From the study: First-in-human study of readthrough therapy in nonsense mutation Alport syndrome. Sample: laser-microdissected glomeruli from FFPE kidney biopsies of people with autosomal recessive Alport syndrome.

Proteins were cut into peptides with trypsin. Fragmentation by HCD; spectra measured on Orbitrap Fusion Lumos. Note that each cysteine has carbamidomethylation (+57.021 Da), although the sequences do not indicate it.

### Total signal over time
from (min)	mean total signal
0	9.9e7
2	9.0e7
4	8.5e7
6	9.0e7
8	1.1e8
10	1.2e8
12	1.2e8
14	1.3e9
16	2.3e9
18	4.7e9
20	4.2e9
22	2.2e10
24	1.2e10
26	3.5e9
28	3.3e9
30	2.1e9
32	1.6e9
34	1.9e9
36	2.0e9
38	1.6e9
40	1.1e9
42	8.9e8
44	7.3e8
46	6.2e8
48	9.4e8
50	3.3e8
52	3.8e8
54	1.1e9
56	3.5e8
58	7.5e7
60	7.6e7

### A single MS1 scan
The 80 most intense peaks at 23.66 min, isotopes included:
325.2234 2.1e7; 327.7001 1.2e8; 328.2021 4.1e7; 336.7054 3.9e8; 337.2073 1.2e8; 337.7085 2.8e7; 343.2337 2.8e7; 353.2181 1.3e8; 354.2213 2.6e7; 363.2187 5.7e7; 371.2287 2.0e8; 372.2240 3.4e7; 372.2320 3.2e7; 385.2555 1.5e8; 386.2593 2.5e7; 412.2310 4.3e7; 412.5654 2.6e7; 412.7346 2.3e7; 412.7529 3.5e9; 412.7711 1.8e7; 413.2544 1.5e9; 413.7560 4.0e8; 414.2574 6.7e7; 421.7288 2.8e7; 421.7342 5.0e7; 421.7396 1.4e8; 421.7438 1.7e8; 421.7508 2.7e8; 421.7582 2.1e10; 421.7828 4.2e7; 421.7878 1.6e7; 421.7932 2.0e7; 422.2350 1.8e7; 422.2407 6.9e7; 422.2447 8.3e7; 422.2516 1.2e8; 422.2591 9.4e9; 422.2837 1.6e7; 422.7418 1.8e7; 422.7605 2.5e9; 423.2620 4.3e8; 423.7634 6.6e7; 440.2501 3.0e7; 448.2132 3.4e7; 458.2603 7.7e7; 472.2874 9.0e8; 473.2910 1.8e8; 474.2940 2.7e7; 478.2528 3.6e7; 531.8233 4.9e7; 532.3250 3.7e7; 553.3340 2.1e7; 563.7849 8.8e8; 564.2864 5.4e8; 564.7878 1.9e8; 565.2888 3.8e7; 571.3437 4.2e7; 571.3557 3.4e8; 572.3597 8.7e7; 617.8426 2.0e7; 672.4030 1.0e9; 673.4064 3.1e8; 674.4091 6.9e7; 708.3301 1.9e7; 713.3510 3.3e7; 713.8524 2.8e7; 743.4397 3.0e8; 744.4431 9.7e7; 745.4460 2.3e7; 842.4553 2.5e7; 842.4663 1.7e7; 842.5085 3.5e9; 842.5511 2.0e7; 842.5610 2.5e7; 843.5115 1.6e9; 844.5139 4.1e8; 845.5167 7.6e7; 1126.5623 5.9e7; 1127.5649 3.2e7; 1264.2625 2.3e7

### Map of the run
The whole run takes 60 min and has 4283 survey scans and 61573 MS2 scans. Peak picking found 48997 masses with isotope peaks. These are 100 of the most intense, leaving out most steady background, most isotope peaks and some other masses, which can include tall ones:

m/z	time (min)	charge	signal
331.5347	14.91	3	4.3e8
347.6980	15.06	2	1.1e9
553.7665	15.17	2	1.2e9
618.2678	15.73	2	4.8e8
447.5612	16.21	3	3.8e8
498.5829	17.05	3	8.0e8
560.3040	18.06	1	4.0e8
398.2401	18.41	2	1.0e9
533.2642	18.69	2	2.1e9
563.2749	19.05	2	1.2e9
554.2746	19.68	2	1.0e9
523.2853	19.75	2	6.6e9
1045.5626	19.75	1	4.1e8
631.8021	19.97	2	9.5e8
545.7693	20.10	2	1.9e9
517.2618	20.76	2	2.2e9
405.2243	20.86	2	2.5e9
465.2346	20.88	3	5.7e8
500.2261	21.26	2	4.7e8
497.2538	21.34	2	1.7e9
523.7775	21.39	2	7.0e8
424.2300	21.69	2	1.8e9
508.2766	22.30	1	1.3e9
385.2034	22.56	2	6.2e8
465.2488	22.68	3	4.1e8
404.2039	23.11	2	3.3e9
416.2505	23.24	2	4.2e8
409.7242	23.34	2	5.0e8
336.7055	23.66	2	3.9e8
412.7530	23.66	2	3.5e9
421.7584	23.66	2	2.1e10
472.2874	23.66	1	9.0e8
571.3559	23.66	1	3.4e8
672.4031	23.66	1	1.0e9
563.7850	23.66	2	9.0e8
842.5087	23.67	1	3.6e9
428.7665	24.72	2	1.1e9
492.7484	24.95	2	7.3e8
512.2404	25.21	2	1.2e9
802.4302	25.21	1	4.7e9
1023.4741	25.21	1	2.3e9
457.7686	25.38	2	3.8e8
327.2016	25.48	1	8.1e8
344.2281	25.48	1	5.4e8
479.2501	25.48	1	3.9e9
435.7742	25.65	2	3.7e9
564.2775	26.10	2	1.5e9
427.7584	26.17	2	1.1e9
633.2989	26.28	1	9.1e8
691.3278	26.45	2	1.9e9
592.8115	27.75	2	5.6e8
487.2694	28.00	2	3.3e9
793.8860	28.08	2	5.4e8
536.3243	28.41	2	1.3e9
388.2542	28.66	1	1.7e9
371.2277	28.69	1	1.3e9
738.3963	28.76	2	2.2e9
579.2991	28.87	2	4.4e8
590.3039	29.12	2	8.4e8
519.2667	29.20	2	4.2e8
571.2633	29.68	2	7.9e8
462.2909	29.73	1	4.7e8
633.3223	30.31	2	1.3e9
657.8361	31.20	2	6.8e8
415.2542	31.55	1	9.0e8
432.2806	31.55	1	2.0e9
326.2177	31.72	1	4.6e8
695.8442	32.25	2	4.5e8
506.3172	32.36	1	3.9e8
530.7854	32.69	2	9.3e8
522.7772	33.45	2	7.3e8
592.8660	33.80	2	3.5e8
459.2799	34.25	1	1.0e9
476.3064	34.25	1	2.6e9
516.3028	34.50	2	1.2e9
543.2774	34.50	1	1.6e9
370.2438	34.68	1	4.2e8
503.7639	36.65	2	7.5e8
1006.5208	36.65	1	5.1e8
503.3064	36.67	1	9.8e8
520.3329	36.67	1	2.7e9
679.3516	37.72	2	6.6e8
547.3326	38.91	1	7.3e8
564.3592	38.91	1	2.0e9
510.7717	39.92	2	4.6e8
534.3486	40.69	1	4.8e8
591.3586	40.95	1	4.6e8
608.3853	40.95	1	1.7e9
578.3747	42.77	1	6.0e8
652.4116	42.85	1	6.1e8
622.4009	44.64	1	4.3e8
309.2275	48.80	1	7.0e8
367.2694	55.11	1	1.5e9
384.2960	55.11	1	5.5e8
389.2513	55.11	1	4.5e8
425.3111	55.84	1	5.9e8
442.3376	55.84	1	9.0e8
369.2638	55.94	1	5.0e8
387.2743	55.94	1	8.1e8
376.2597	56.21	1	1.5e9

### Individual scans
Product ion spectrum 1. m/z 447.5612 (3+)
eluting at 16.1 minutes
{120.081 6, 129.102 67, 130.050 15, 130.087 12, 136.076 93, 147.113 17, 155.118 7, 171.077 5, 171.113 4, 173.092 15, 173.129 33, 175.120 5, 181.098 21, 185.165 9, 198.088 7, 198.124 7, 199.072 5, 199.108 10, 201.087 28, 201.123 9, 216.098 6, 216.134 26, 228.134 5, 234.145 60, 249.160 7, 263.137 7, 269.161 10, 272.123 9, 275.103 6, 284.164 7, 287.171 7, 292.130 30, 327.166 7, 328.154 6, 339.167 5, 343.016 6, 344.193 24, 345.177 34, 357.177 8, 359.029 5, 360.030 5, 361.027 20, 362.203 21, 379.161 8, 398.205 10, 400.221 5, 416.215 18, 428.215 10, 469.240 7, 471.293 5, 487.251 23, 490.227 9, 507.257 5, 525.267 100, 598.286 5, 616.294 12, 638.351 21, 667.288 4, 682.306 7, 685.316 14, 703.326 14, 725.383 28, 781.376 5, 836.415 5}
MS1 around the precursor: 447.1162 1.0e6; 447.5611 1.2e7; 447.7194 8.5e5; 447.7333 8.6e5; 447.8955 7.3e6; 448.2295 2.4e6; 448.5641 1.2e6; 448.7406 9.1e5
Putative peptide: SKAEAESLYQSK
Conf.: confident
Fragment ions: 147.113 -> y1 | 234.145 -> y2 | 362.203 -> y3 | 525.267 -> y4 | 263.137 -> y4^2+ | 638.351 -> y5 | 725.383 -> y6 | 216.134 -> b2 | 287.171 -> b3 | 416.215 -> b4 | 487.251 -> b5 | 616.294 -> b6 | 703.326 -> b7 | 129.102 -> y1-18 | 130.087 -> y1-17 | 344.193 -> y3-18 | 345.177 -> y3-17 | 173.092 -> y3-17^2+ | 507.257 -> y4-18 | 836.415 -> y7-18 | 198.124 -> b2-18 | 199.108 -> b2-17 | 269.161 -> b3-18 | 398.205 -> b4-18 | 469.240 -> b5-18 | 598.286 -> b6-18 | 685.316 -> b7-18 | 173.129 -> int(SL-28) | 198.088 -> int(QS-18) | 201.087 -> int(AE) | 201.123 -> int(SL) | 216.098 -> int(QS) | 272.123 -> int(AEA) | 292.130 -> int(YQ) | 379.161 -> int(YQS) | 400.221 -> int(KAEA) | 136.076 -> imm Y

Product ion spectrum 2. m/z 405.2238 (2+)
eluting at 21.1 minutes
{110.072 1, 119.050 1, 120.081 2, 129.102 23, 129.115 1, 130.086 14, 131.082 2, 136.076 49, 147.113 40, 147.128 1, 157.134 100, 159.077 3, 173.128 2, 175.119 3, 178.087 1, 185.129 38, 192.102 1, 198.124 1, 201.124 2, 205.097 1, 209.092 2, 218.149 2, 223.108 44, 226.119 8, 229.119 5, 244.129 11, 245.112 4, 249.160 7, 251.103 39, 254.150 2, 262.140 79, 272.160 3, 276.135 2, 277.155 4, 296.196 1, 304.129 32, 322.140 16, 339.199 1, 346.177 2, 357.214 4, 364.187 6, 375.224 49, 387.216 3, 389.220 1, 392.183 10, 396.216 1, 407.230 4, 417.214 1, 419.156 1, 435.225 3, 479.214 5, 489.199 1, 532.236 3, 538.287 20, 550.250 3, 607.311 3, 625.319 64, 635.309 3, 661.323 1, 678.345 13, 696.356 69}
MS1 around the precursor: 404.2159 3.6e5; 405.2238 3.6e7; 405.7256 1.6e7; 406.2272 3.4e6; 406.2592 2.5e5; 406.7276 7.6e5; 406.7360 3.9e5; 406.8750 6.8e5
Putative peptide: LASYLDK
Conf.: confident
Fragment ions: 147.113 -> y1 | 262.140 -> y2 | 375.224 -> y3 | 538.287 -> y4 | 625.319 -> y5 | 696.356 -> y6 | 185.129 -> b2 | 272.160 -> b3 | 435.225 -> b4 | 129.102 -> y1-18 | 130.086 -> y1-17 | 244.129 -> y2-18 | 245.112 -> y2-17 | 357.214 -> y3-18 | 607.311 -> y5-18 | 678.345 -> y6-18 | 254.150 -> b3-18 | 417.214 -> b4-18 | 157.134 -> a2 | 407.230 -> a4 | 396.216 -> precursor-18^2+ | 131.082 -> int(AS-28) | 159.077 -> int(AS) | 201.124 -> int(LD-28) | 223.108 -> int(SY-28) | 229.119 -> int(LD) | 249.160 -> int(YL-28) | 251.103 -> int(SY) | 277.155 -> int(YL) | 304.129 -> int(ASY-18) | 322.140 -> int(ASY) | 346.177 -> int(SYL-18) | 364.187 -> int(SYL) | 392.183 -> int(YLD) | 479.214 -> int(SYLD) | 136.076 -> imm Y

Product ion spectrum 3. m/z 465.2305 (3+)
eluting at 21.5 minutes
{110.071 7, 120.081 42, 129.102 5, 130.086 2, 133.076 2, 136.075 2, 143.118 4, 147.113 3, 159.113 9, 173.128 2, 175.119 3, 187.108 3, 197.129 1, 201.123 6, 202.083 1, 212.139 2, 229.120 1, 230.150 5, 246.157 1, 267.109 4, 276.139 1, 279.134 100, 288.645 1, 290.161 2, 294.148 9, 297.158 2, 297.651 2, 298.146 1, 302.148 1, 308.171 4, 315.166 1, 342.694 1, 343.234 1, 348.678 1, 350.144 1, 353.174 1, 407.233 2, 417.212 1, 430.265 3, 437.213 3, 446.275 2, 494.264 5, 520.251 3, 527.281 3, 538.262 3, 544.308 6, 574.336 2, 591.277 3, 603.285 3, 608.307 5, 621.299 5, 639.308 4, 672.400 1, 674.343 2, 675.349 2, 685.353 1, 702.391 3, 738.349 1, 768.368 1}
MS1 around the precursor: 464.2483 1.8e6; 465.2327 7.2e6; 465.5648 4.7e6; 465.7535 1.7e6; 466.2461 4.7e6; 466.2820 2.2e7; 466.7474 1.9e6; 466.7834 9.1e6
Putative peptide: GIHETTFNSIM[Oxidation]K
Conf.: confident
Fragment ions: 147.113 -> y1 | 294.148 -> y2 | 407.233 -> y3 | 494.264 -> y4 | 608.307 -> y5 | 308.171 -> b3 | 437.213 -> b4 | 538.262 -> b5 | 639.308 -> b6 | 129.102 -> y1-18 | 130.086 -> y1-17 | 230.150 -> y2-64 | 276.139 -> y2-18 | 343.234 -> y3-64 | 430.265 -> y4-64 | 544.308 -> y5-64 | 591.277 -> y5-17 | 738.349 -> y6-17 | 603.285 -> y10-18^2+ | 290.161 -> b3-18 | 520.251 -> b5-18 | 621.299 -> b6-18 | 768.368 -> b7-18 | 143.118 -> a2 | 297.158 -> int(NSI-18) | 315.166 -> int(NSI) | 110.071 -> imm H | 120.081 -> imm F

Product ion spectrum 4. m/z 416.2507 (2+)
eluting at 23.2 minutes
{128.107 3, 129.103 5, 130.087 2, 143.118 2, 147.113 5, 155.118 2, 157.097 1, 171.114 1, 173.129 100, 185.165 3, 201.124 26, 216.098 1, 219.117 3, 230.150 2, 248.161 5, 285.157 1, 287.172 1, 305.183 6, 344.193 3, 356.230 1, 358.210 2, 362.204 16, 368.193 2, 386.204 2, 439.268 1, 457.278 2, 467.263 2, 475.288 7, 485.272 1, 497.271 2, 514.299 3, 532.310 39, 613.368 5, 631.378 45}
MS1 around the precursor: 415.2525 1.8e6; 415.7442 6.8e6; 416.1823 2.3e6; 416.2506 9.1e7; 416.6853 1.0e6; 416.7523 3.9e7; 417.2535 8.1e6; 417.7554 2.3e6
Putative peptide: SLVGLGGTK
Conf.: confident
Fragment ions: 147.113 -> y1 | 248.161 -> y2 | 305.183 -> y3 | 362.204 -> y4 | 475.288 -> y5 | 532.310 -> y6 | 631.378 -> y7 | 201.124 -> b2 | 129.103 -> y1-18 | 130.087 -> y1-17 | 230.150 -> y2-18 | 287.172 -> y3-18 | 344.193 -> y4-18 | 457.278 -> y5-18 | 514.299 -> y6-18 | 613.368 -> y7-18 | 173.129 -> a2 | 143.118 -> int(GL-28) | 157.097 -> int(VG) | 171.114 -> int(GL) | 216.098 -> int(GGT) | 285.157 -> int(GLGG)

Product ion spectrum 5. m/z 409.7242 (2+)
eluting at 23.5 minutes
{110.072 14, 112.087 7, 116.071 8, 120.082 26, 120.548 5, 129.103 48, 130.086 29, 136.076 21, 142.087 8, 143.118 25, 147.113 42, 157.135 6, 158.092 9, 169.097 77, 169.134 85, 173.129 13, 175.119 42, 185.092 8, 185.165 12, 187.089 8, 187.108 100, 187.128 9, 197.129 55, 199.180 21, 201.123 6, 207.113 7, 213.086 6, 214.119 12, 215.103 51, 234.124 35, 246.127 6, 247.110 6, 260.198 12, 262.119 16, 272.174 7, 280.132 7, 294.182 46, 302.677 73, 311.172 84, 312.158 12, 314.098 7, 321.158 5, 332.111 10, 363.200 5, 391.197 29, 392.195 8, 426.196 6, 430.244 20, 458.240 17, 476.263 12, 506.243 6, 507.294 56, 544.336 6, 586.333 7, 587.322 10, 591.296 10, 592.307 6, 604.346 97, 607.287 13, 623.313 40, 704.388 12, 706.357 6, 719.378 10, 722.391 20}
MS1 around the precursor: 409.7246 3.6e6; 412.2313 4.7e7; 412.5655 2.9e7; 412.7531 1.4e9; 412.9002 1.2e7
Putative peptide: VDPVNFK
Conf.: probable
Fragment ions: 147.113 -> y1 | 294.182 -> y2 | 507.294 -> y4 | 604.346 -> y5 | 302.677 -> y5^2+ | 719.378 -> y6 | 215.103 -> b2 | 312.158 -> b3 | 129.103 -> y1-18 | 130.086 -> y1-17 | 391.197 -> y3-17 | 587.322 -> y5-17 | 187.108 -> a2 | 311.172 -> int(PVN) | 458.240 -> int(PVNF) | 120.082 -> imm F

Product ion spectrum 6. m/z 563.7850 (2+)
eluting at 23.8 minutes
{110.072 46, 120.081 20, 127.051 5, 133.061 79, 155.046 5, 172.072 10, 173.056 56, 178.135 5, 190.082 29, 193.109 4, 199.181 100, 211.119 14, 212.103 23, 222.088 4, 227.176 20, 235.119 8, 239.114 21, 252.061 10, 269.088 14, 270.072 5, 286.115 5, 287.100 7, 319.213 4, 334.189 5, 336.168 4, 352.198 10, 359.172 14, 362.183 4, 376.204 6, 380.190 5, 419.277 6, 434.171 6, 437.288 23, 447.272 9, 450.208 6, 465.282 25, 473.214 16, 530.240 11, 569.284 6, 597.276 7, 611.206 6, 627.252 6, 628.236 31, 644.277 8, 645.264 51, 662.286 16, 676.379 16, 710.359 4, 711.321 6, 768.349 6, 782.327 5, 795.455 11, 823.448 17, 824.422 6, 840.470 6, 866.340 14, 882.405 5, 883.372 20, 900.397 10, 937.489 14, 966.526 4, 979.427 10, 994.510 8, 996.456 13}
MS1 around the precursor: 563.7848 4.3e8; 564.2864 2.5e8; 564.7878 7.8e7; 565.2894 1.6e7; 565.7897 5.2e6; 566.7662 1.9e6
Putative peptide: IITHPNFNGN
Conf.: confident
Fragment ions: 133.061 -> y1 | 190.082 -> y2 | 662.286 -> y6 | 900.397 -> y8 | 227.176 -> b2 | 465.282 -> b4 | 676.379 -> b6 | 823.448 -> b7 | 937.489 -> b8 | 994.510 -> b9 | 172.072 -> y2-18 | 173.056 -> y2-17 | 286.115 -> y3-18 | 287.100 -> y3-17 | 434.171 -> y4-17 | 645.264 -> y6-17 | 782.327 -> y7-17 | 883.372 -> y8-17 | 996.456 -> y9-17 | 447.272 -> b4-18 | 199.181 -> a2 | 437.288 -> a4 | 795.455 -> a7 | 211.119 -> int(TH-28) | 212.103 -> int(PN) | 235.119 -> int(HP) | 239.114 -> int(TH) | 334.189 -> int(ITH-18) | 336.168 -> int(THP) | 352.198 -> int(ITH) | 359.172 -> int(PNF) | 450.208 -> int(THPN) | 473.214 -> int(PNFN) | 530.240 -> int(PNFNG) | 110.072 -> imm H | 120.081 -> imm F

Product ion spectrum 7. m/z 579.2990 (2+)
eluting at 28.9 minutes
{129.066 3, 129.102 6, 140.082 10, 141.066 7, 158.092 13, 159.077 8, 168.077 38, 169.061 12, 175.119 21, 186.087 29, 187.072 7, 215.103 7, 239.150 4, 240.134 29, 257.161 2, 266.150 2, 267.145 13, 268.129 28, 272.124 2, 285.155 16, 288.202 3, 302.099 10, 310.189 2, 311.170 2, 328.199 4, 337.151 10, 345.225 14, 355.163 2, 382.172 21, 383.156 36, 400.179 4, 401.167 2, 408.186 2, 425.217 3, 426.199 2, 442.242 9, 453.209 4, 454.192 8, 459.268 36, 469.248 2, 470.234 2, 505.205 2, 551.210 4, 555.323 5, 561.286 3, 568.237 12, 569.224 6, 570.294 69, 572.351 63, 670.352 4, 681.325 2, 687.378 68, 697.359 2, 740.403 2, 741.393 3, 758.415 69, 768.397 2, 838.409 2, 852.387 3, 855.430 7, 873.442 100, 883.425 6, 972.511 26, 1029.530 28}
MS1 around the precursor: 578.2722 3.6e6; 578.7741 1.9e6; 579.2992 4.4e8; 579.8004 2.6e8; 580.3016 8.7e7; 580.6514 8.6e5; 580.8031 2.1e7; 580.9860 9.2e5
Putative peptide: QGVDADINGLR
Conf.: confident
Fragment ions: 175.119 -> y1 | 288.202 -> y2 | 345.225 -> y3 | 459.268 -> y4 | 572.351 -> y5 | 687.378 -> y6 | 758.415 -> y7 | 873.442 -> y8 | 972.511 -> y9 | 1029.530 -> y10 | 186.087 -> b2 | 285.155 -> b3 | 400.179 -> b4 | 328.199 -> y3-17 | 442.242 -> y4-17 | 555.323 -> y5-17 | 670.352 -> y6-17 | 740.403 -> y7-18 | 741.393 -> y7-17 | 855.430 -> y8-18 | 168.077 -> b2-18 | 169.061 -> b2-17 | 267.145 -> b3-18 | 268.129 -> b3-17 | 382.172 -> b4-18 | 383.156 -> b4-17 | 453.209 -> b5-18 | 454.192 -> b5-17 | 568.237 -> b6-18 | 569.224 -> b6-17 | 681.325 -> b7-18 | 852.387 -> b9-18 | 158.092 -> a2 | 257.161 -> a3 | 570.294 -> precursor-18^2+ | 159.077 -> int(DA-28) | 187.072 -> int(DA) | 215.103 -> int(VD) | 272.124 -> int(GVD) | 302.099 -> int(DAD) | 401.167 -> int(VDAD)

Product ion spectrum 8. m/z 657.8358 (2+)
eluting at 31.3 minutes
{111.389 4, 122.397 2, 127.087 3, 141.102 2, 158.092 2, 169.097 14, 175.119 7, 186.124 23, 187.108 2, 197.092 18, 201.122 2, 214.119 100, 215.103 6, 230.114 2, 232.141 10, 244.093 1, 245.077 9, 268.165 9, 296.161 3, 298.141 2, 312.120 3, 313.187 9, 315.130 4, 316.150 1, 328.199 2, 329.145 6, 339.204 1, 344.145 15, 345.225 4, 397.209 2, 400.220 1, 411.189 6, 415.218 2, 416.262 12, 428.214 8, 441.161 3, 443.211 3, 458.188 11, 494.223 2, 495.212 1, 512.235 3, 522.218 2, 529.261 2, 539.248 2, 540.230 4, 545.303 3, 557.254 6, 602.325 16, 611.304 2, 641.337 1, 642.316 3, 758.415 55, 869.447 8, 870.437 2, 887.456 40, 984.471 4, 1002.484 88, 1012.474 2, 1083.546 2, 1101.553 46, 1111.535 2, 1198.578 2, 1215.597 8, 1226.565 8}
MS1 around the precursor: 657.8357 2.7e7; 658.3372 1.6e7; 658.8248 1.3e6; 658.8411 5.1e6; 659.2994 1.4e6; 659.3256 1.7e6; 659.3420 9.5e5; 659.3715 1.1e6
Putative peptide: VNVDEVGGEALGR
Conf.: confident
Fragment ions: 175.119 -> y1 | 232.141 -> y2 | 345.225 -> y3 | 416.262 -> y4 | 545.303 -> y5 | 602.325 -> y6 | 758.415 -> y8 | 887.456 -> y9 | 1002.484 -> y10 | 1101.553 -> y11 | 1215.597 -> y12 | 214.119 -> b2 | 313.187 -> b3 | 428.214 -> b4 | 557.254 -> b5 | 158.092 -> y1-17 | 328.199 -> y3-17 | 641.337 -> y7-18 | 642.316 -> y7-17 | 869.447 -> y9-18 | 870.437 -> y9-17 | 984.471 -> y10-18 | 1198.578 -> y12-17 | 197.092 -> b2-17 | 296.161 -> b3-17 | 411.189 -> b4-17 | 539.248 -> b5-18 | 540.230 -> b5-17 | 186.124 -> a2 | 400.220 -> a4 | 529.261 -> a5 | 187.108 -> int(VD-28) | 215.103 -> int(VD) | 244.093 -> int(GGE) | 245.077 -> int(DE) | 315.130 -> int(GGEA) | 329.145 -> int(NVD) | 344.145 -> int(VDE) | 443.211 -> int(VDEV) | 458.188 -> int(NVDE)

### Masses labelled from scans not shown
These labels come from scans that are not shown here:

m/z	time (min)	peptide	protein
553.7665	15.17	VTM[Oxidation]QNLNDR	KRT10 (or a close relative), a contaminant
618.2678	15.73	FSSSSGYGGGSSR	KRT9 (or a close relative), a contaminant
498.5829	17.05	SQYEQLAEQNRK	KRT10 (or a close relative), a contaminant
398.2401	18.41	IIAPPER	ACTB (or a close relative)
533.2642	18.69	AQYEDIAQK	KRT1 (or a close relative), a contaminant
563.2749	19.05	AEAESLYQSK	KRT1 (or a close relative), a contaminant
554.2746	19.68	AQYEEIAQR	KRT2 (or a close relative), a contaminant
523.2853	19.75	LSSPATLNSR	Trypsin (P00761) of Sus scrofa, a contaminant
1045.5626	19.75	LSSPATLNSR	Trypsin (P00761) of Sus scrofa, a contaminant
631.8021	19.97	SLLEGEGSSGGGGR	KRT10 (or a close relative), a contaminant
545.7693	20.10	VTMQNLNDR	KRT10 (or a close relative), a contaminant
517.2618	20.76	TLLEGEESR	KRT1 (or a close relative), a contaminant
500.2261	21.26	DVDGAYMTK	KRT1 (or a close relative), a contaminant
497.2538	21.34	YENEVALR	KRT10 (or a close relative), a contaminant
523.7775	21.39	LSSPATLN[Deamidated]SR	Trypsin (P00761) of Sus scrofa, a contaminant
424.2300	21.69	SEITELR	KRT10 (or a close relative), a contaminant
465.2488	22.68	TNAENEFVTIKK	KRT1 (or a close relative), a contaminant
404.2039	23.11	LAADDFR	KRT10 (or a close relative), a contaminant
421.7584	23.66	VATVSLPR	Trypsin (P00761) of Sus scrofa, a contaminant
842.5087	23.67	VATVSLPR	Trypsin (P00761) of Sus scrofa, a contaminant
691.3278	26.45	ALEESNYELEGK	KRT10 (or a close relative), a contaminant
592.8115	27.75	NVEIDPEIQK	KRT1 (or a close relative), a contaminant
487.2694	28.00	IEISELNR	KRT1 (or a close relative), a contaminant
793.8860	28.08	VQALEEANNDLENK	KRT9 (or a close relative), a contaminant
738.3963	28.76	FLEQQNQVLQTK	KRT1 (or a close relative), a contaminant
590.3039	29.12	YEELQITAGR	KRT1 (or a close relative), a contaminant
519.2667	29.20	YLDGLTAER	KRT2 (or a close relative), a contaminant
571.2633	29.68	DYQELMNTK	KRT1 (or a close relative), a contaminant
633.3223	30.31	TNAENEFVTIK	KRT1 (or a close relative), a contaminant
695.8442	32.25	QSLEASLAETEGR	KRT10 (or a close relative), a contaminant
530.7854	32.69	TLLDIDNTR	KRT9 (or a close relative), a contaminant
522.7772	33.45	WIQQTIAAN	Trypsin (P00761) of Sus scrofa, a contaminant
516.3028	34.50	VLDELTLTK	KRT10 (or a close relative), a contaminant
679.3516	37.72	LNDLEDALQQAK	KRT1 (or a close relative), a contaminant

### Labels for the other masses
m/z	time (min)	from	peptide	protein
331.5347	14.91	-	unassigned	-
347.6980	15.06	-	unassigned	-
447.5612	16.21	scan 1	SKAEAESLYQSK	KRT1 (or a close relative), a contaminant
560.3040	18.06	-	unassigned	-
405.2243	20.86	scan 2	LASYLDK	KRT10 (or a close relative), a contaminant
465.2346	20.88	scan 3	GIHETTFNSIM[Oxidation]K	ACTB (or a close relative)
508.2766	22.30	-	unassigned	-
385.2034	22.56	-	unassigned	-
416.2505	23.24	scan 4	SLVGLGGTK	KRT2 (or a close relative), a contaminant
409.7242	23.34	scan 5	VDPVNFK	HBA1 (or a close relative)
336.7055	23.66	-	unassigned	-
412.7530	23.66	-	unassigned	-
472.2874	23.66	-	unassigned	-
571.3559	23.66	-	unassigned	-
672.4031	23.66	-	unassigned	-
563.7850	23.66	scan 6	IITHPNFNGN	Trypsin (P00761) of Sus scrofa, a contaminant
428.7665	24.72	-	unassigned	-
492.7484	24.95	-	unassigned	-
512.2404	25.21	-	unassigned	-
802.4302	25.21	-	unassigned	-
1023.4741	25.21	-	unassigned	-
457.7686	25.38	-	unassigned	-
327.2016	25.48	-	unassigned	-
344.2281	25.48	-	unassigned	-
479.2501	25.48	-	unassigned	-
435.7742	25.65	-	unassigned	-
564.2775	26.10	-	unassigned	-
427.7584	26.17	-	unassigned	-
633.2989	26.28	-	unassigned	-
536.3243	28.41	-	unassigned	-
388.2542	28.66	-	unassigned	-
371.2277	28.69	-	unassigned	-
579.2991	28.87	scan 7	QGVDADINGLR	KRT9 (or a close relative), a contaminant
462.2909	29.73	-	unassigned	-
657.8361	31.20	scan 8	VNVDEVGGEALGR	HBB (or a close relative)
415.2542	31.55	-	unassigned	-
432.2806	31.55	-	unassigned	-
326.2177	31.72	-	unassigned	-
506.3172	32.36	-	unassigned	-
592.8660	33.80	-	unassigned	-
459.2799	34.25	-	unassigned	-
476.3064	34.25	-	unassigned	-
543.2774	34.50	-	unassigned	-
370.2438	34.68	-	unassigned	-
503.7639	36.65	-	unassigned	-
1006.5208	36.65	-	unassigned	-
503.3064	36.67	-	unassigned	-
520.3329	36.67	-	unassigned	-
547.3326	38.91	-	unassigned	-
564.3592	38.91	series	probably an ethoxylated polymer, in a series 44.026 Da apart in neutral mass	-
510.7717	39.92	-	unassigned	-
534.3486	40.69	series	probably an ethoxylated polymer, in a series 44.026 Da apart in neutral mass	-
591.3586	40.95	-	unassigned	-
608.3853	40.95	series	probably an ethoxylated polymer, in a series 44.026 Da apart in neutral mass	-
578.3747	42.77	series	probably an ethoxylated polymer, in a series 44.026 Da apart in neutral mass	-
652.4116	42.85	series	probably an ethoxylated polymer, in a series 44.026 Da apart in neutral mass	-
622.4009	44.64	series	probably an ethoxylated polymer, in a series 44.026 Da apart in neutral mass	-
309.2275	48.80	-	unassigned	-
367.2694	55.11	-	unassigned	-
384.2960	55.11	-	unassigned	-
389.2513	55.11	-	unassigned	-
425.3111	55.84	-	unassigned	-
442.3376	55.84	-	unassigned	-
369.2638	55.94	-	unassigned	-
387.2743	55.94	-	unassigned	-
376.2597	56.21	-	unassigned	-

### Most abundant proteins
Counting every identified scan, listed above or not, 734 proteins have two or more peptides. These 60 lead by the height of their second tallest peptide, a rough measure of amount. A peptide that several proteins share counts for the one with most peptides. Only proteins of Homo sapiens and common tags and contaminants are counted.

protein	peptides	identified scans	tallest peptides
Trypsin (P00761, Sus scrofa), a common contaminant	20	294	2.1e10 6.6e9 9.0e8
Keratin, type I cytoskeletal 10 (KRT10, P13645), a common contaminant	48	297	3.3e9 2.5e9 2.4e9
Keratin, type II cytoskeletal 1 (KRT1, P04264), a common contaminant	84	371	3.3e9 2.2e9 2.2e9
Actin, cytoplasmic 1 (ACTB, P60709)	36	106	1.0e9 5.7e8 5.3e8
Keratin, type II cytoskeletal 2 epidermal (KRT2, P35908), a common contaminant	46	120	1.0e9 5.5e8 4.2e8
Keratin, type I cytoskeletal 9 (KRT9, P35527), a common contaminant	37	163	9.3e8 5.4e8 4.8e8
Keratin, type II cytoskeletal 6A (KRT6A, P02538), a common contaminant	28	83	3.2e8 3.2e8 2.7e8
Keratin, type I cytoskeletal 16 (KRT16, P08779), a common contaminant	42	97	3.8e8 3.0e8 2.3e8
Keratin, type II cytoskeletal 5 (KRT5, P13647), a common contaminant	38	116	3.4e8 2.7e8 2.2e8
Vimentin (VIM, P08670)	43	123	3.0e8 2.4e8 2.4e8
Protein S100-A9 (S100A9, P06702)	6	21	3.3e8 2.3e8 4.6e7
Hemoglobin subunit beta (HBB, P68871)	18	50	6.8e8 1.9e8 1.4e8
Hemoglobin subunit alpha (HBA1, P69905)	11	42	5.0e8 1.6e8 1.0e8
Protein S100-A8 (S100A8, P05109)	5	18	1.5e8 1.4e8 7.0e7
Albumin (ALB, P02768)	34	57	1.4e8 1.1e8 7.5e7
Keratin, type I cytoskeletal 14 (KRT14, P02533), a common contaminant	20	55	2.7e8 1.1e8 9.7e7
Histone H4 (H4C1, P62805)	7	22	2.1e8 9.5e7 6.8e7
Histone H2A type 1-D (H2AC7, P20671) (or a close relative)	5	8	2.1e8 7.8e7 4.3e7
Histone H2B type 1-D (H2BC5, P58876) (or a close relative)	8	21	2.7e8 7.7e7 6.9e7
Histone H3.3 (H3-3A, P84243) (or a close relative)	7	16	2.3e8 7.5e7 1.9e7
Protein S100-A6 (S100A6, P06703)	3	10	1.1e8 7.3e7 1.4e7
Serpin B3 (SERPINB3, P29508)	14	28	9.0e7 7.2e7 5.4e7
Annexin A2 (ANXA2, P07355)	19	34	9.3e7 6.7e7 5.4e7
Collagen alpha-1(IV) chain (COL4A1, P02462)	14	29	8.3e7 5.9e7 4.3e7
Prelamin-A/C (LMNA, P02545)	32	48	5.8e7 5.7e7 4.5e7
Alpha-actinin-4 (ACTN4, O43707)	38	68	6.3e7 5.5e7 3.5e7
Histone H1.4 (H1-4, P10412)	7	14	5.4e7 5.1e7 4.0e7
Glyceraldehyde-3-phosphate dehydrogenase (GAPDH, P04406)	15	31	6.0e7 4.0e7 3.5e7
Tubulin alpha-1B chain (TUBA1B, P68363) (or a close relative)	13	18	5.4e7 4.0e7 1.5e7
Collagen alpha-3(VI) chain (COL6A3, P12111)	52	68	3.9e7 3.8e7 3.2e7
Podocalyxin (PODXL, O00592)	8	14	8.3e7 3.5e7 2.5e7
Cornifin-B (SPRR1B, P22528)	4	11	4.1e7 3.5e7 3.0e6
Keratin, type I cytoskeletal 17 (KRT17, Q04695), a common contaminant	12	24	4.7e7 3.2e7 2.0e7
Collagen alpha-2(IV) chain (COL4A2, P08572)	20	43	4.4e7 3.1e7 2.2e7
Small proline-rich protein 2D (SPRR2D, P22532)	6	22	9.1e7 3.1e7 6.4e6
Myosin-9 (MYH9, P35579)	55	99	4.0e7 2.9e7 2.9e7
Collagen alpha-2(I) chain (COL1A2, P08123)	20	29	3.2e7 2.8e7 2.1e7
Gelsolin (GSN, P06396)	15	22	2.8e7 2.8e7 2.5e7
Elongation factor 1-alpha 1 (EEF1A1, P68104) (or a close relative)	11	20	4.2e7 2.8e7 2.7e7
Keratin, type II cytoskeletal 6B (KRT6B, P04259), a common contaminant	2	3	4.5e7 2.8e7
PDZ and LIM domain protein 2 (PDLIM2, Q96JY6)	12	18	3.5e7 2.7e7 9.6e6
Fibronectin (FN1, P02751)	32	44	2.8e7 2.4e7 1.5e7
Tropomyosin alpha-4 chain (TPM4, P67936)	13	21	3.8e7 2.4e7 1.6e7
Keratin, type II cytoskeletal 6C (KRT6C, P48668) (or a close relative), a common contaminant	2	5	7.1e7 2.4e7
Collagen alpha-1(I) chain (COL1A1, P02452)	18	34	4.0e7 2.1e7 1.7e7
Fibrinogen beta chain (FGB, P02675)	15	29	3.0e7 2.1e7 2.0e7
Collagen alpha-2(VI) chain (COL6A2, P12110)	14	21	3.1e7 2.1e7 1.5e7
Peroxiredoxin-1 (PRDX1, Q06830)	8	14	3.7e7 2.1e7 1.9e7
Nestin (NES, P48681)	40	56	2.1e7 2.0e7 1.8e7
Laminin subunit beta-2 (LAMB2, P55268)	35	46	2.8e7 2.0e7 1.6e7
Collagen alpha-1(III) chain (COL3A1, P02461)	20	35	3.0e7 2.0e7 1.8e7
Filaggrin (FLG, P20930), a common contaminant	5	9	8.3e7 2.0e7 1.9e6
Basement membrane-specific heparan sulfate proteoglycan core protein (HSPG2, P98160)	52	66	2.1e7 1.9e7 1.8e7
14-3-3 protein epsilon (YWHAE, P62258)	9	16	3.4e7 1.9e7 1.4e7
Cystatin-A (CSTA, P01040)	6	10	6.7e7 1.9e7 1.4e7
Dermcidin (DCD, P81605), a common contaminant	4	5	4.3e7 1.9e7 2.0e6
Plectin (PLEC, Q15149)	85	92	2.1e7 1.7e7 1.3e7
Complement C3 (C3, P01024)	26	28	2.5e7 1.7e7 1.0e7
Peroxiredoxin-2 (PRDX2, P32119)	7	10	2.3e7 1.7e7 1.2e7
Desmoplakin (DSP, P15924)	84	117	1.9e7 1.6e7 1.5e7

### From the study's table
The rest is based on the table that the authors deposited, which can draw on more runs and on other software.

== Proteins in laser-microdissected glomeruli from human Alport syndrome kidney biopsies (rows 1–320 of 640) ==

Glomeruli were cut by laser microdissection from formalin-fixed, paraffin-embedded kidney biopsies of young people with autosomal recessive Alport syndrome. The disease stems from defects in the collagen IV α3, α4 and α5 chains that podocytes secrete to build the glomerular basement membrane. The biopsies were taken before and after a course of exaluren, a glycoside that promotes ribosomal readthrough of premature stop codons, and both time points are pooled here.

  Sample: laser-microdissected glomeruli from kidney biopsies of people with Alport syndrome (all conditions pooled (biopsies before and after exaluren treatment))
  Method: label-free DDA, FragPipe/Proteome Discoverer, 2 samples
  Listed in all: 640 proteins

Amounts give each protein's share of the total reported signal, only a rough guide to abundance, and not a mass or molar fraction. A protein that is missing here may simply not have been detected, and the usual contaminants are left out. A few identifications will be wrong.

ACTB (Actin, cytoplasmic 1): 10%; VIM (Vimentin): 6.8%; ALB (Albumin): 5.7%; DYNC1H1 (Cytoplasmic dynein 1 heavy chain 1): 3.9%; COL1A1 (Collagen alpha-1(I) chain): 3.4%; COL3A1 (Collagen alpha-1(III) chain): 3%; COL6A3 (Collagen alpha-3(VI) chain): 2.7%; HBB (Hemoglobin subunit beta): 2.6%; LMNA (Prelamin-A/C): 2.1%; COL1A2 (Collagen alpha-2(I) chain): 1.8%; HBA1 (Hemoglobin subunit alpha): 1.8%; ACTN4 (Alpha-actinin-4): 1.7%; DSP (Desmoplakin): 1.7%; MYH9 (Myosin-9): 1.7%.
H3C1 (Histone H3.1): 1.7%; S100A9 (Protein S100-A9): 1.5%; H2BC12 (Histone H2B type 1-K): 1.4%; ANXA2 (Annexin A2): 1.4%; COL4A1 (Collagen alpha-1(IV) chain): 1.3%; COL4A2 (Collagen alpha-2(IV) chain): 1.1%; H4C1 (Histone H4): 1.1%; S100A8 (Protein S100-A8): 1.1%; HSPG2 (Basement membrane-specific heparan sulfate proteoglycan core protein): 1%; ACO2 (Aconitate hydratase, mitochondrial): 0.82%; JUP (Junction plakoglobin): 0.76%; COL6A2 (Collagen alpha-2(VI) chain): 0.74%; PLEC (Plectin): 0.74%; S100A6 (Protein S100-A6): 0.73%.
NES (Nestin): 0.73%; H2AC11 (Histone H2A type 1): 0.63%; VCL (Vinculin): 0.59%; C9 (Complement component C9): 0.59%; LAMA5 (Laminin subunit alpha-5): 0.57%; FLNA (Filamin-A): 0.56%; FN1 (Fibronectin): 0.56%; GAPDH (Glyceraldehyde-3-phosphate dehydrogenase): 0.53%; FBN1 (Fibrillin-1): 0.52%; LAMB2 (Laminin subunit beta-2): 0.5%; PODXL (Podocalyxin): 0.48%; COL6A1 (Collagen alpha-1(VI) chain): 0.47%; H1-4 (Histone H1.4): 0.46%; EEF1A1 (Elongation factor 1-alpha 1): 0.44%.
PRDX1 (Peroxiredoxin-1): 0.44%; RPS27A (Ubiquitin-ribosomal protein eS31 fusion protein): 0.44%; TPM4 (Tropomyosin alpha-4 chain): 0.44%; SPTAN1 (Spectrin alpha chain, non-erythrocytic 1): 0.42%; LAMC1 (Laminin subunit gamma-1): 0.41%; PDLIM2 (PDZ and LIM domain protein 2): 0.37%; SPTBN1 (Spectrin beta chain, non-erythrocytic 1): 0.37%; HSPA8 (Heat shock cognate 71 kDa protein): 0.36%; GSN (Gelsolin): 0.35%; AHNAK (Neuroblast differentiation-associated protein AHNAK): 0.33%; MYL12B (Myosin regulatory light chain 12B): 0.33%; TLN1 (Talin-1): 0.32%; AGRN (Agrin): 0.32%; MSN (Moesin): 0.32%.
C3 (Complement C3): 0.31%; YWHAE (14-3-3 protein epsilon): 0.31%; ALDOA (Fructose-bisphosphate aldolase A): 0.3%; FABP5 (Fatty acid-binding protein 5): 0.29%; FGG (Fibrinogen gamma chain): 0.28%; ATP5F1A (ATP synthase F(1) complex subunit alpha, mitochondrial): 0.27%; YWHAZ (14-3-3 protein zeta/delta): 0.27%; ANXA1 (Annexin A1): 0.26%; MYL6 (Myosin light polypeptide 6): 0.26%; CAT (Catalase): 0.25%; TUBA1B (Tubulin alpha-1B chain): 0.24%; FGB (Fibrinogen beta chain): 0.23%; FGA (Fibrinogen alpha chain): 0.23%; PGK1 (Phosphoglycerate kinase 1): 0.23%.
HSP90AB1 (Heat shock protein HSP 90-beta): 0.22%; PRDX2 (Peroxiredoxin-2): 0.22%; CALM1 (Calmodulin-1): 0.21%; NID1 (Nidogen-1): 0.19%; ENO1 (Alpha-enolase): 0.19%; TUBB4B (Tubulin beta-4B chain): 0.19%; APOE (Apolipoprotein E): 0.18%; CTSD (Cathepsin D): 0.18%; AZGP1 (Zinc-alpha-2-glycoprotein): 0.18%; TAGLN2 (Transgelin-2): 0.18%; MME (Neprilysin): 0.17%; TPI1 (Triosephosphate isomerase): 0.17%; COL18A1 (Collagen alpha-1(XVIII) chain): 0.17%; DEFA1 (Neutrophil defensin 1): 0.17%.
HSPA5 (Endoplasmic reticulum chaperone BiP): 0.16%; HSPB1 (Heat shock protein beta-1): 0.16%; PKP1 (Plakophilin-1): 0.15%; HSPD1 (60 kDa heat shock protein, mitochondrial): 0.15%; CLTC (Clathrin heavy chain 1): 0.15%; TMSB4X (Thymosin beta-4): 0.14%, detected in 1 of 2; B2M (Beta-2-microglobulin): 0.14%; C4A (Complement C4-A): 0.14%; ARG1 (Arginase-1): 0.14%; MYO1C (Unconventional myosin-Ic): 0.14%; ANXA5 (Annexin A5): 0.14%; ALDH1A1 (Aldehyde dehydrogenase 1A1): 0.14%; IQGAP2 (Ras GTPase-activating-like protein IQGAP2): 0.14%; CLU (Clusterin): 0.13%.
PEBP1 (Phosphatidylethanolamine-binding protein 1): 0.13%; IGHG3 (Immunoglobulin heavy constant gamma 3): 0.13%; TNS1 (Tensin-1): 0.13%; APOD (Apolipoprotein D): 0.12%; LGALS1 (Galectin-1): 0.12%; YWHAH (14-3-3 protein eta): 0.12%; APOA4 (Apolipoprotein A-IV): 0.11%; SEMG1 (Semenogelin-1): 0.11%, detected in 1 of 2; ATP5F1B (ATP synthase F(1) complex subunit beta, mitochondrial): 0.11%; ITGB1 (Integrin beta-1): 0.11%; AIFM1 (Apoptosis-inducing factor 1, mitochondrial): 0.11%; HSPA12A (Heat shock 70 kDa protein 12A): 0.11%; HNRNPA2B1 (Heterogeneous nuclear ribonucleoproteins A2/B1): 0.11%; HSPA1B (Heat shock 70 kDa protein 1B): 0.1%.
LDHA (L-lactate dehydrogenase A chain): 0.099%; PPIA (Peptidyl-prolyl cis-trans isomerase A): 0.099%; LYZ (Lysozyme C): 0.097%; PKM (Pyruvate kinase PKM): 0.097%; TAGLN (Transgelin): 0.097%; TNC (Tenascin): 0.095%; TPM3 (Tropomyosin alpha-3 chain): 0.095%; CALD1 (Caldesmon): 0.094%; ANXA6 (Annexin A6): 0.094%; CFL1 (Cofilin-1): 0.093%; LDHB (L-lactate dehydrogenase B chain): 0.092%; LMNB2 (Lamin-B2): 0.091%; NPNT (Nephronectin): 0.09%; EEF2 (Elongation factor 2): 0.09%.
PRDX6 (Peroxiredoxin-6): 0.088%; P0DOX7 (Immunoglobulin kappa light chain): 0.088%; CPNE1 (Copine-1): 0.086%; RAB11B (Ras-related protein Rab-11B): 0.085%; H3-7 (Histone H3-7): 0.085%; HNRNPK (Heterogeneous nuclear ribonucleoprotein K): 0.084%; NHERF1 (Na(+)/H(+) exchange regulatory cofactor NHE-RF1): 0.084%; YWHAB (14-3-3 protein beta/alpha): 0.083%; GGCT (Gamma-glutamylcyclotransferase): 0.082%; NHERF2 (Na(+)/H(+) exchange regulatory cofactor NHE-RF2): 0.082%; TF (Serotransferrin): 0.082%; EHD3 (EH domain-containing protein 3): 0.079%; PDIA3 (Protein disulfide-isomerase A3): 0.079%; HP (Haptoglobin): 0.079%.
SERPINA1 (Alpha-1-antitrypsin): 0.078%; BCAM (Basal cell adhesion molecule): 0.077%; TJP1 (Tight junction protein 1): 0.076%; LAMP1 (Lysosome-associated membrane glycoprotein 1): 0.074%; A2M (Alpha-2-macroglobulin): 0.074%; SLC25A5 (ADP/ATP translocase 2): 0.074%; GSDMA (Gasdermin-A): 0.073%; COL7A1 (Collagen alpha-1(VII) chain): 0.073%; EMILIN1 (EMILIN-1): 0.071%; ACAT1 (Acetyl-CoA acetyltransferase, mitochondrial): 0.071%; ALDH6A1 (Methylmalonate-semialdehyde/malonate-semialdehyde dehydrogenase [acylating], mitochondrial): 0.071%; TGFBI (Transforming growth factor-beta-induced protein ig-h3): 0.07%; RPL6 (Large ribosomal subunit protein eL6): 0.067%; HBD (Hemoglobin subunit delta): 0.067%.
COTL1 (Coactosin-like protein): 0.067%; IGHA1 (Immunoglobulin heavy constant alpha 1): 0.066%; YWHAG (14-3-3 protein gamma): 0.066%; RPL8 (Large ribosomal subunit protein uL2): 0.061%; HSP90B1 (Endoplasmin): 0.061%; ACTA2 (Actin, aortic smooth muscle): 0.06%; HLA-A (HLA class I histocompatibility antigen, A alpha chain): 0.06%; RPS3 (Small ribosomal subunit protein uS3): 0.06%; PGAM1 (Phosphoglycerate mutase 1): 0.059%; CA2 (Carbonic anhydrase 2): 0.059%; CLIC1 (Chloride intracellular channel protein 1): 0.059%; HAL (Histidine ammonia-lyase): 0.056%; POF1B (Protein POF1B): 0.055%; VTN (Vitronectin): 0.055%.
TPM1 (Tropomyosin alpha-1 chain): 0.055%; ACY1 (Aminoacylase-1): 0.055%; WDR1 (WD repeat-containing protein 1): 0.055%; ATP1A1 (Sodium/potassium-transporting ATPase subunit alpha-1): 0.055%; EZR (Ezrin): 0.055%; SFPQ (Splicing factor, proline- and glutamine-rich): 0.054%; IGHM (Immunoglobulin heavy constant mu): 0.054%; APCS (Serum amyloid P-component): 0.053%; GNB1 (Guanine nucleotide-binding protein G(I)/G(S)/G(T) subunit beta-1): 0.053%; NCL (Nucleolin): 0.053%; H1-5 (Histone H1.5): 0.053%; RPS9 (Small ribosomal subunit protein uS4): 0.052%; FERMT2 (Fermitin family homolog 2): 0.051%; PLS3 (Plastin-3): 0.051%.
GDI2 (Rab GDP dissociation inhibitor beta): 0.051%; HSP90AA1 (Heat shock protein HSP 90-alpha): 0.051%; SERPINA12 (Serpin A12): 0.051%; MYH10 (Myosin-10): 0.051%; S100A16 (Protein S100-A16): 0.049%; CAPZB (F-actin-capping protein subunit beta): 0.049%; CRIP2 (Cysteine-rich protein 2): 0.048%; RPS11 (Small ribosomal subunit protein uS17): 0.048%; DPYSL2 (Dihydropyrimidinase-related protein 2): 0.048%; MYLK (Myosin light chain kinase, smooth muscle): 0.048%; PTMA (Prothymosin alpha): 0.048%; GM2A (Ganglioside GM2 activator): 0.047%; BLMH (Bleomycin hydrolase): 0.047%; S100A11 (Protein S100-A11): 0.047%.
AHCY (Adenosylhomocysteinase): 0.046%; H1-0 (Histone H1.0): 0.046%; ASS1 (Argininosuccinate synthase): 0.046%; NCCRP1 (F-box only protein 50): 0.045%; LASP1 (LIM and SH3 domain protein 1): 0.045%; CALR (Calreticulin): 0.044%; CAPN2 (Calpain-2 catalytic subunit): 0.044%; VCP (Transitional endoplasmic reticulum ATPase): 0.043%; PCBP1 (Poly(rC)-binding protein 1): 0.043%; ZYX (Zyxin): 0.043%; S100A14 (Protein S100-A14): 0.043%; FTH1 (Ferritin heavy chain): 0.042%; APOA1 (Apolipoprotein A-I): 0.042%; TUBB (Tubulin beta chain): 0.042%.
NME2 (Nucleoside diphosphate kinase B): 0.042%; KRT18 (Keratin, type I cytoskeletal 18): 0.042%; PARK7 (Parkinson disease protein 7): 0.041%; ALDH2 (Aldehyde dehydrogenase, mitochondrial): 0.041%; H1-2 (Histone H1.2): 0.04%; GSTP1 (Glutathione S-transferase P): 0.039%; P0DOX8 (Immunoglobulin lambda-1 light chain): 0.039%; CAPNS1 (Calpain small subunit 1): 0.039%; ITGA3 (Integrin alpha-3): 0.039%; ALDOB (Fructose-bisphosphate aldolase B): 0.039%; IDE (Insulin-degrading enzyme): 0.038%; GLUD1 (Glutamate dehydrogenase 1, mitochondrial): 0.038%; PSMA7 (Proteasome subunit alpha type-7): 0.038%; MDH2 (Malate dehydrogenase, mitochondrial): 0.038%.
EEA1 (Early endosome antigen 1): 0.038%; SEPTIN11 (Septin-11): 0.037%; CPA4 (Carboxypeptidase A4): 0.037%; ARF4 (ADP-ribosylation factor 4): 0.037%; HP1BP3 (Heterochromatin protein 1-binding protein 3): 0.037%; IGHG2 (Immunoglobulin heavy constant gamma 2): 0.037%; TNS3 (Tensin-3): 0.036%; RPL7 (Large ribosomal subunit protein uL30): 0.036%; CNN3 (Calponin-3): 0.036%; BHMT (Betaine--homocysteine S-methyltransferase 1): 0.036%, detected in 1 of 2; ACAA2 (3-ketoacyl-CoA thiolase, mitochondrial): 0.035%; P4HB (Protein disulfide-isomerase): 0.035%; TINAGL1 (Tubulointerstitial nephritis antigen-like): 0.034%; TUFM (Elongation factor Tu, mitochondrial): 0.034%.
MYO1D (Unconventional myosin-Id): 0.034%; GOT1 (Aspartate aminotransferase, cytoplasmic): 0.034%; FHL2 (Four and a half LIM domains protein 2): 0.034%; CAP1 (Adenylyl cyclase-associated protein 1): 0.033%; MDH1 (Malate dehydrogenase, cytoplasmic): 0.033%; DCXR (L-xylulose reductase): 0.033%; PSMA3 (Proteasome subunit alpha type-3): 0.032%; SFN (14-3-3 protein sigma): 0.032%, detected in 1 of 2; PEPD (Xaa-Pro dipeptidase): 0.032%; SERPINB1 (Leukocyte elastase inhibitor): 0.032%; PDLIM5 (PDZ and LIM domain protein 5): 0.032%; ECM1 (Extracellular matrix protein 1): 0.031%; GGH (Gamma-glutamyl hydrolase): 0.031%; PFN1 (Profilin-1): 0.031%.
HNRNPU (Heterogeneous nuclear ribonucleoprotein U): 0.031%; ITGA1 (Integrin alpha-1): 0.031%; RPN1 (Dolichyl-diphosphooligosaccharide--protein glycosyltransferase subunit 1): 0.031%; ILK (Scaffold protein ILK): 0.031%; MYO1B (Unconventional myosin-Ib): 0.03%; RTN4 (Reticulon-4): 0.03%; RPL18 (Large ribosomal subunit protein eL18): 0.03%; CFHR1 (Complement factor H-related protein 1): 0.03%; CTTN (Src substrate cortactin): 0.03%; C5 (Complement C5): 0.03%; LAMA2 (Laminin subunit alpha-2): 0.03%; YWHAQ (14-3-3 protein theta): 0.029%; PSMB1 (Proteasome subunit beta type-1): 0.029%; DPYSL3 (Dihydropyrimidinase-related protein 3): 0.029%.
ALDH9A1 (4-trimethylaminobutyraldehyde dehydrogenase): 0.029%; GSTA1 (Glutathione S-transferase A1): 0.029%; MT-CO2 (Cytochrome c oxidase subunit 2): 0.029%; HLA-DRB1 (HLA class II histocompatibility antigen, DRB1 beta chain): 0.029%; PSMB6 (Proteasome subunit beta type-6): 0.029%; PPP2R1A (Serine/threonine-protein phosphatase 2A 65 kDa regulatory subunit A alpha isoform): 0.028%; NPHS2 (Podocin): 0.028%; NID2 (Nidogen-2): 0.028%; FLNB (Filamin-B): 0.028%; RAC2 (Ras-related C3 botulinum toxin substrate 2): 0.027%; SYNPO (Synaptopodin): 0.027%; CTSB (Cathepsin B): 0.027%; PRDX3 (Thioredoxin-dependent peroxide reductase, mitochondrial): 0.027%; RPL23A (Large ribosomal subunit protein uL23): 0.027%.
RPLP0 (Large ribosomal subunit protein uL10): 0.027%; RPL13A (Large ribosomal subunit protein uL13): 0.027%; RSU1 (Ras suppressor protein 1): 0.027%; ARPC2 (Actin-related protein 2/3 complex subunit 2): 0.027%; RPS14 (Small ribosomal subunit protein uS11): 0.026%; CAPN1 (Calpain-1 catalytic subunit): 0.026%; TGM2 (Protein-glutamine gamma-glutamyltransferase 2): 0.026%; ZNF185 (Zinc finger protein 185): 0.026%; RACK1 (Small ribosomal subunit protein RACK1): 0.026%; FBLN1 (Fibulin-1): 0.026%; RPL22 (Large ribosomal subunit protein eL22): 0.026%; SET (Protein SET): 0.026%; PSMA6 (Proteasome subunit alpha type-6): 0.026%; GSS (Glutathione synthetase): 0.026%.
STOM (Stomatin): 0.025%; PGM2 (Phosphopentomutase): 0.025%; SERPINA3 (Alpha-1-antichymotrypsin): 0.025%; RPS18 (Small ribosomal subunit protein uS13): 0.025%; ANXA7 (Annexin A7): 0.025%; TYMP (Thymidine phosphorylase): 0.025%; MAP4 (Microtubule-associated protein 4): 0.025%; RAB1B (Ras-related protein Rab-1B): 0.025%; RPS4X (Small ribosomal subunit protein eS4, X isoform): 0.025%; AKR1A1 (Aldo-keto reductase family 1 member A1): 0.025%; AMBP (Protein AMBP): 0.024%; ANXA4 (Annexin A4): 0.024%; RAB10 (Ras-related protein Rab-10): 0.024%; PSME2 (Proteasome activator complex subunit 2): 0.024%.
ARF3 (ADP-ribosylation factor 3): 0.023%; TUBB2A (Tubulin beta-2A chain): 0.023%; DSTN (Destrin): 0.023%; TALDO1 (Transaldolase): 0.023%; H2AZ1 (Histone H2A.Z): 0.023%; RRAS2 (Ras-related protein R-Ras2): 0.023%; MAPK1 (Mitogen-activated protein kinase 1): 0.022%; EIF4A2 (Eukaryotic initiation factor 4A-II): 0.022%; EHD4 (EH domain-containing protein 4): 0.022%; FXR2 (RNA-binding protein FXR2): 0.022%; STIP1 (Stress-induced-phosphoprotein 1): 0.022%; VDAC2 (Non-selective voltage-gated ion channel VDAC2): 0.022%.

Glomerular basement membrane components (collagen IV α1 and α2, laminin α5 and β2, perlecan) appear alongside the podocyte proteins alpha-actinin-4, podocalyxin and nestin. Hemoglobin, albumin and complement C9 come from blood in the capillary loops, and S100-A8 and S100-A9 point to neutrophils. The high levels of interstitial collagens I, III and VI may reflect scarring in diseased glomeruli or some surrounding tissue caught in the cut.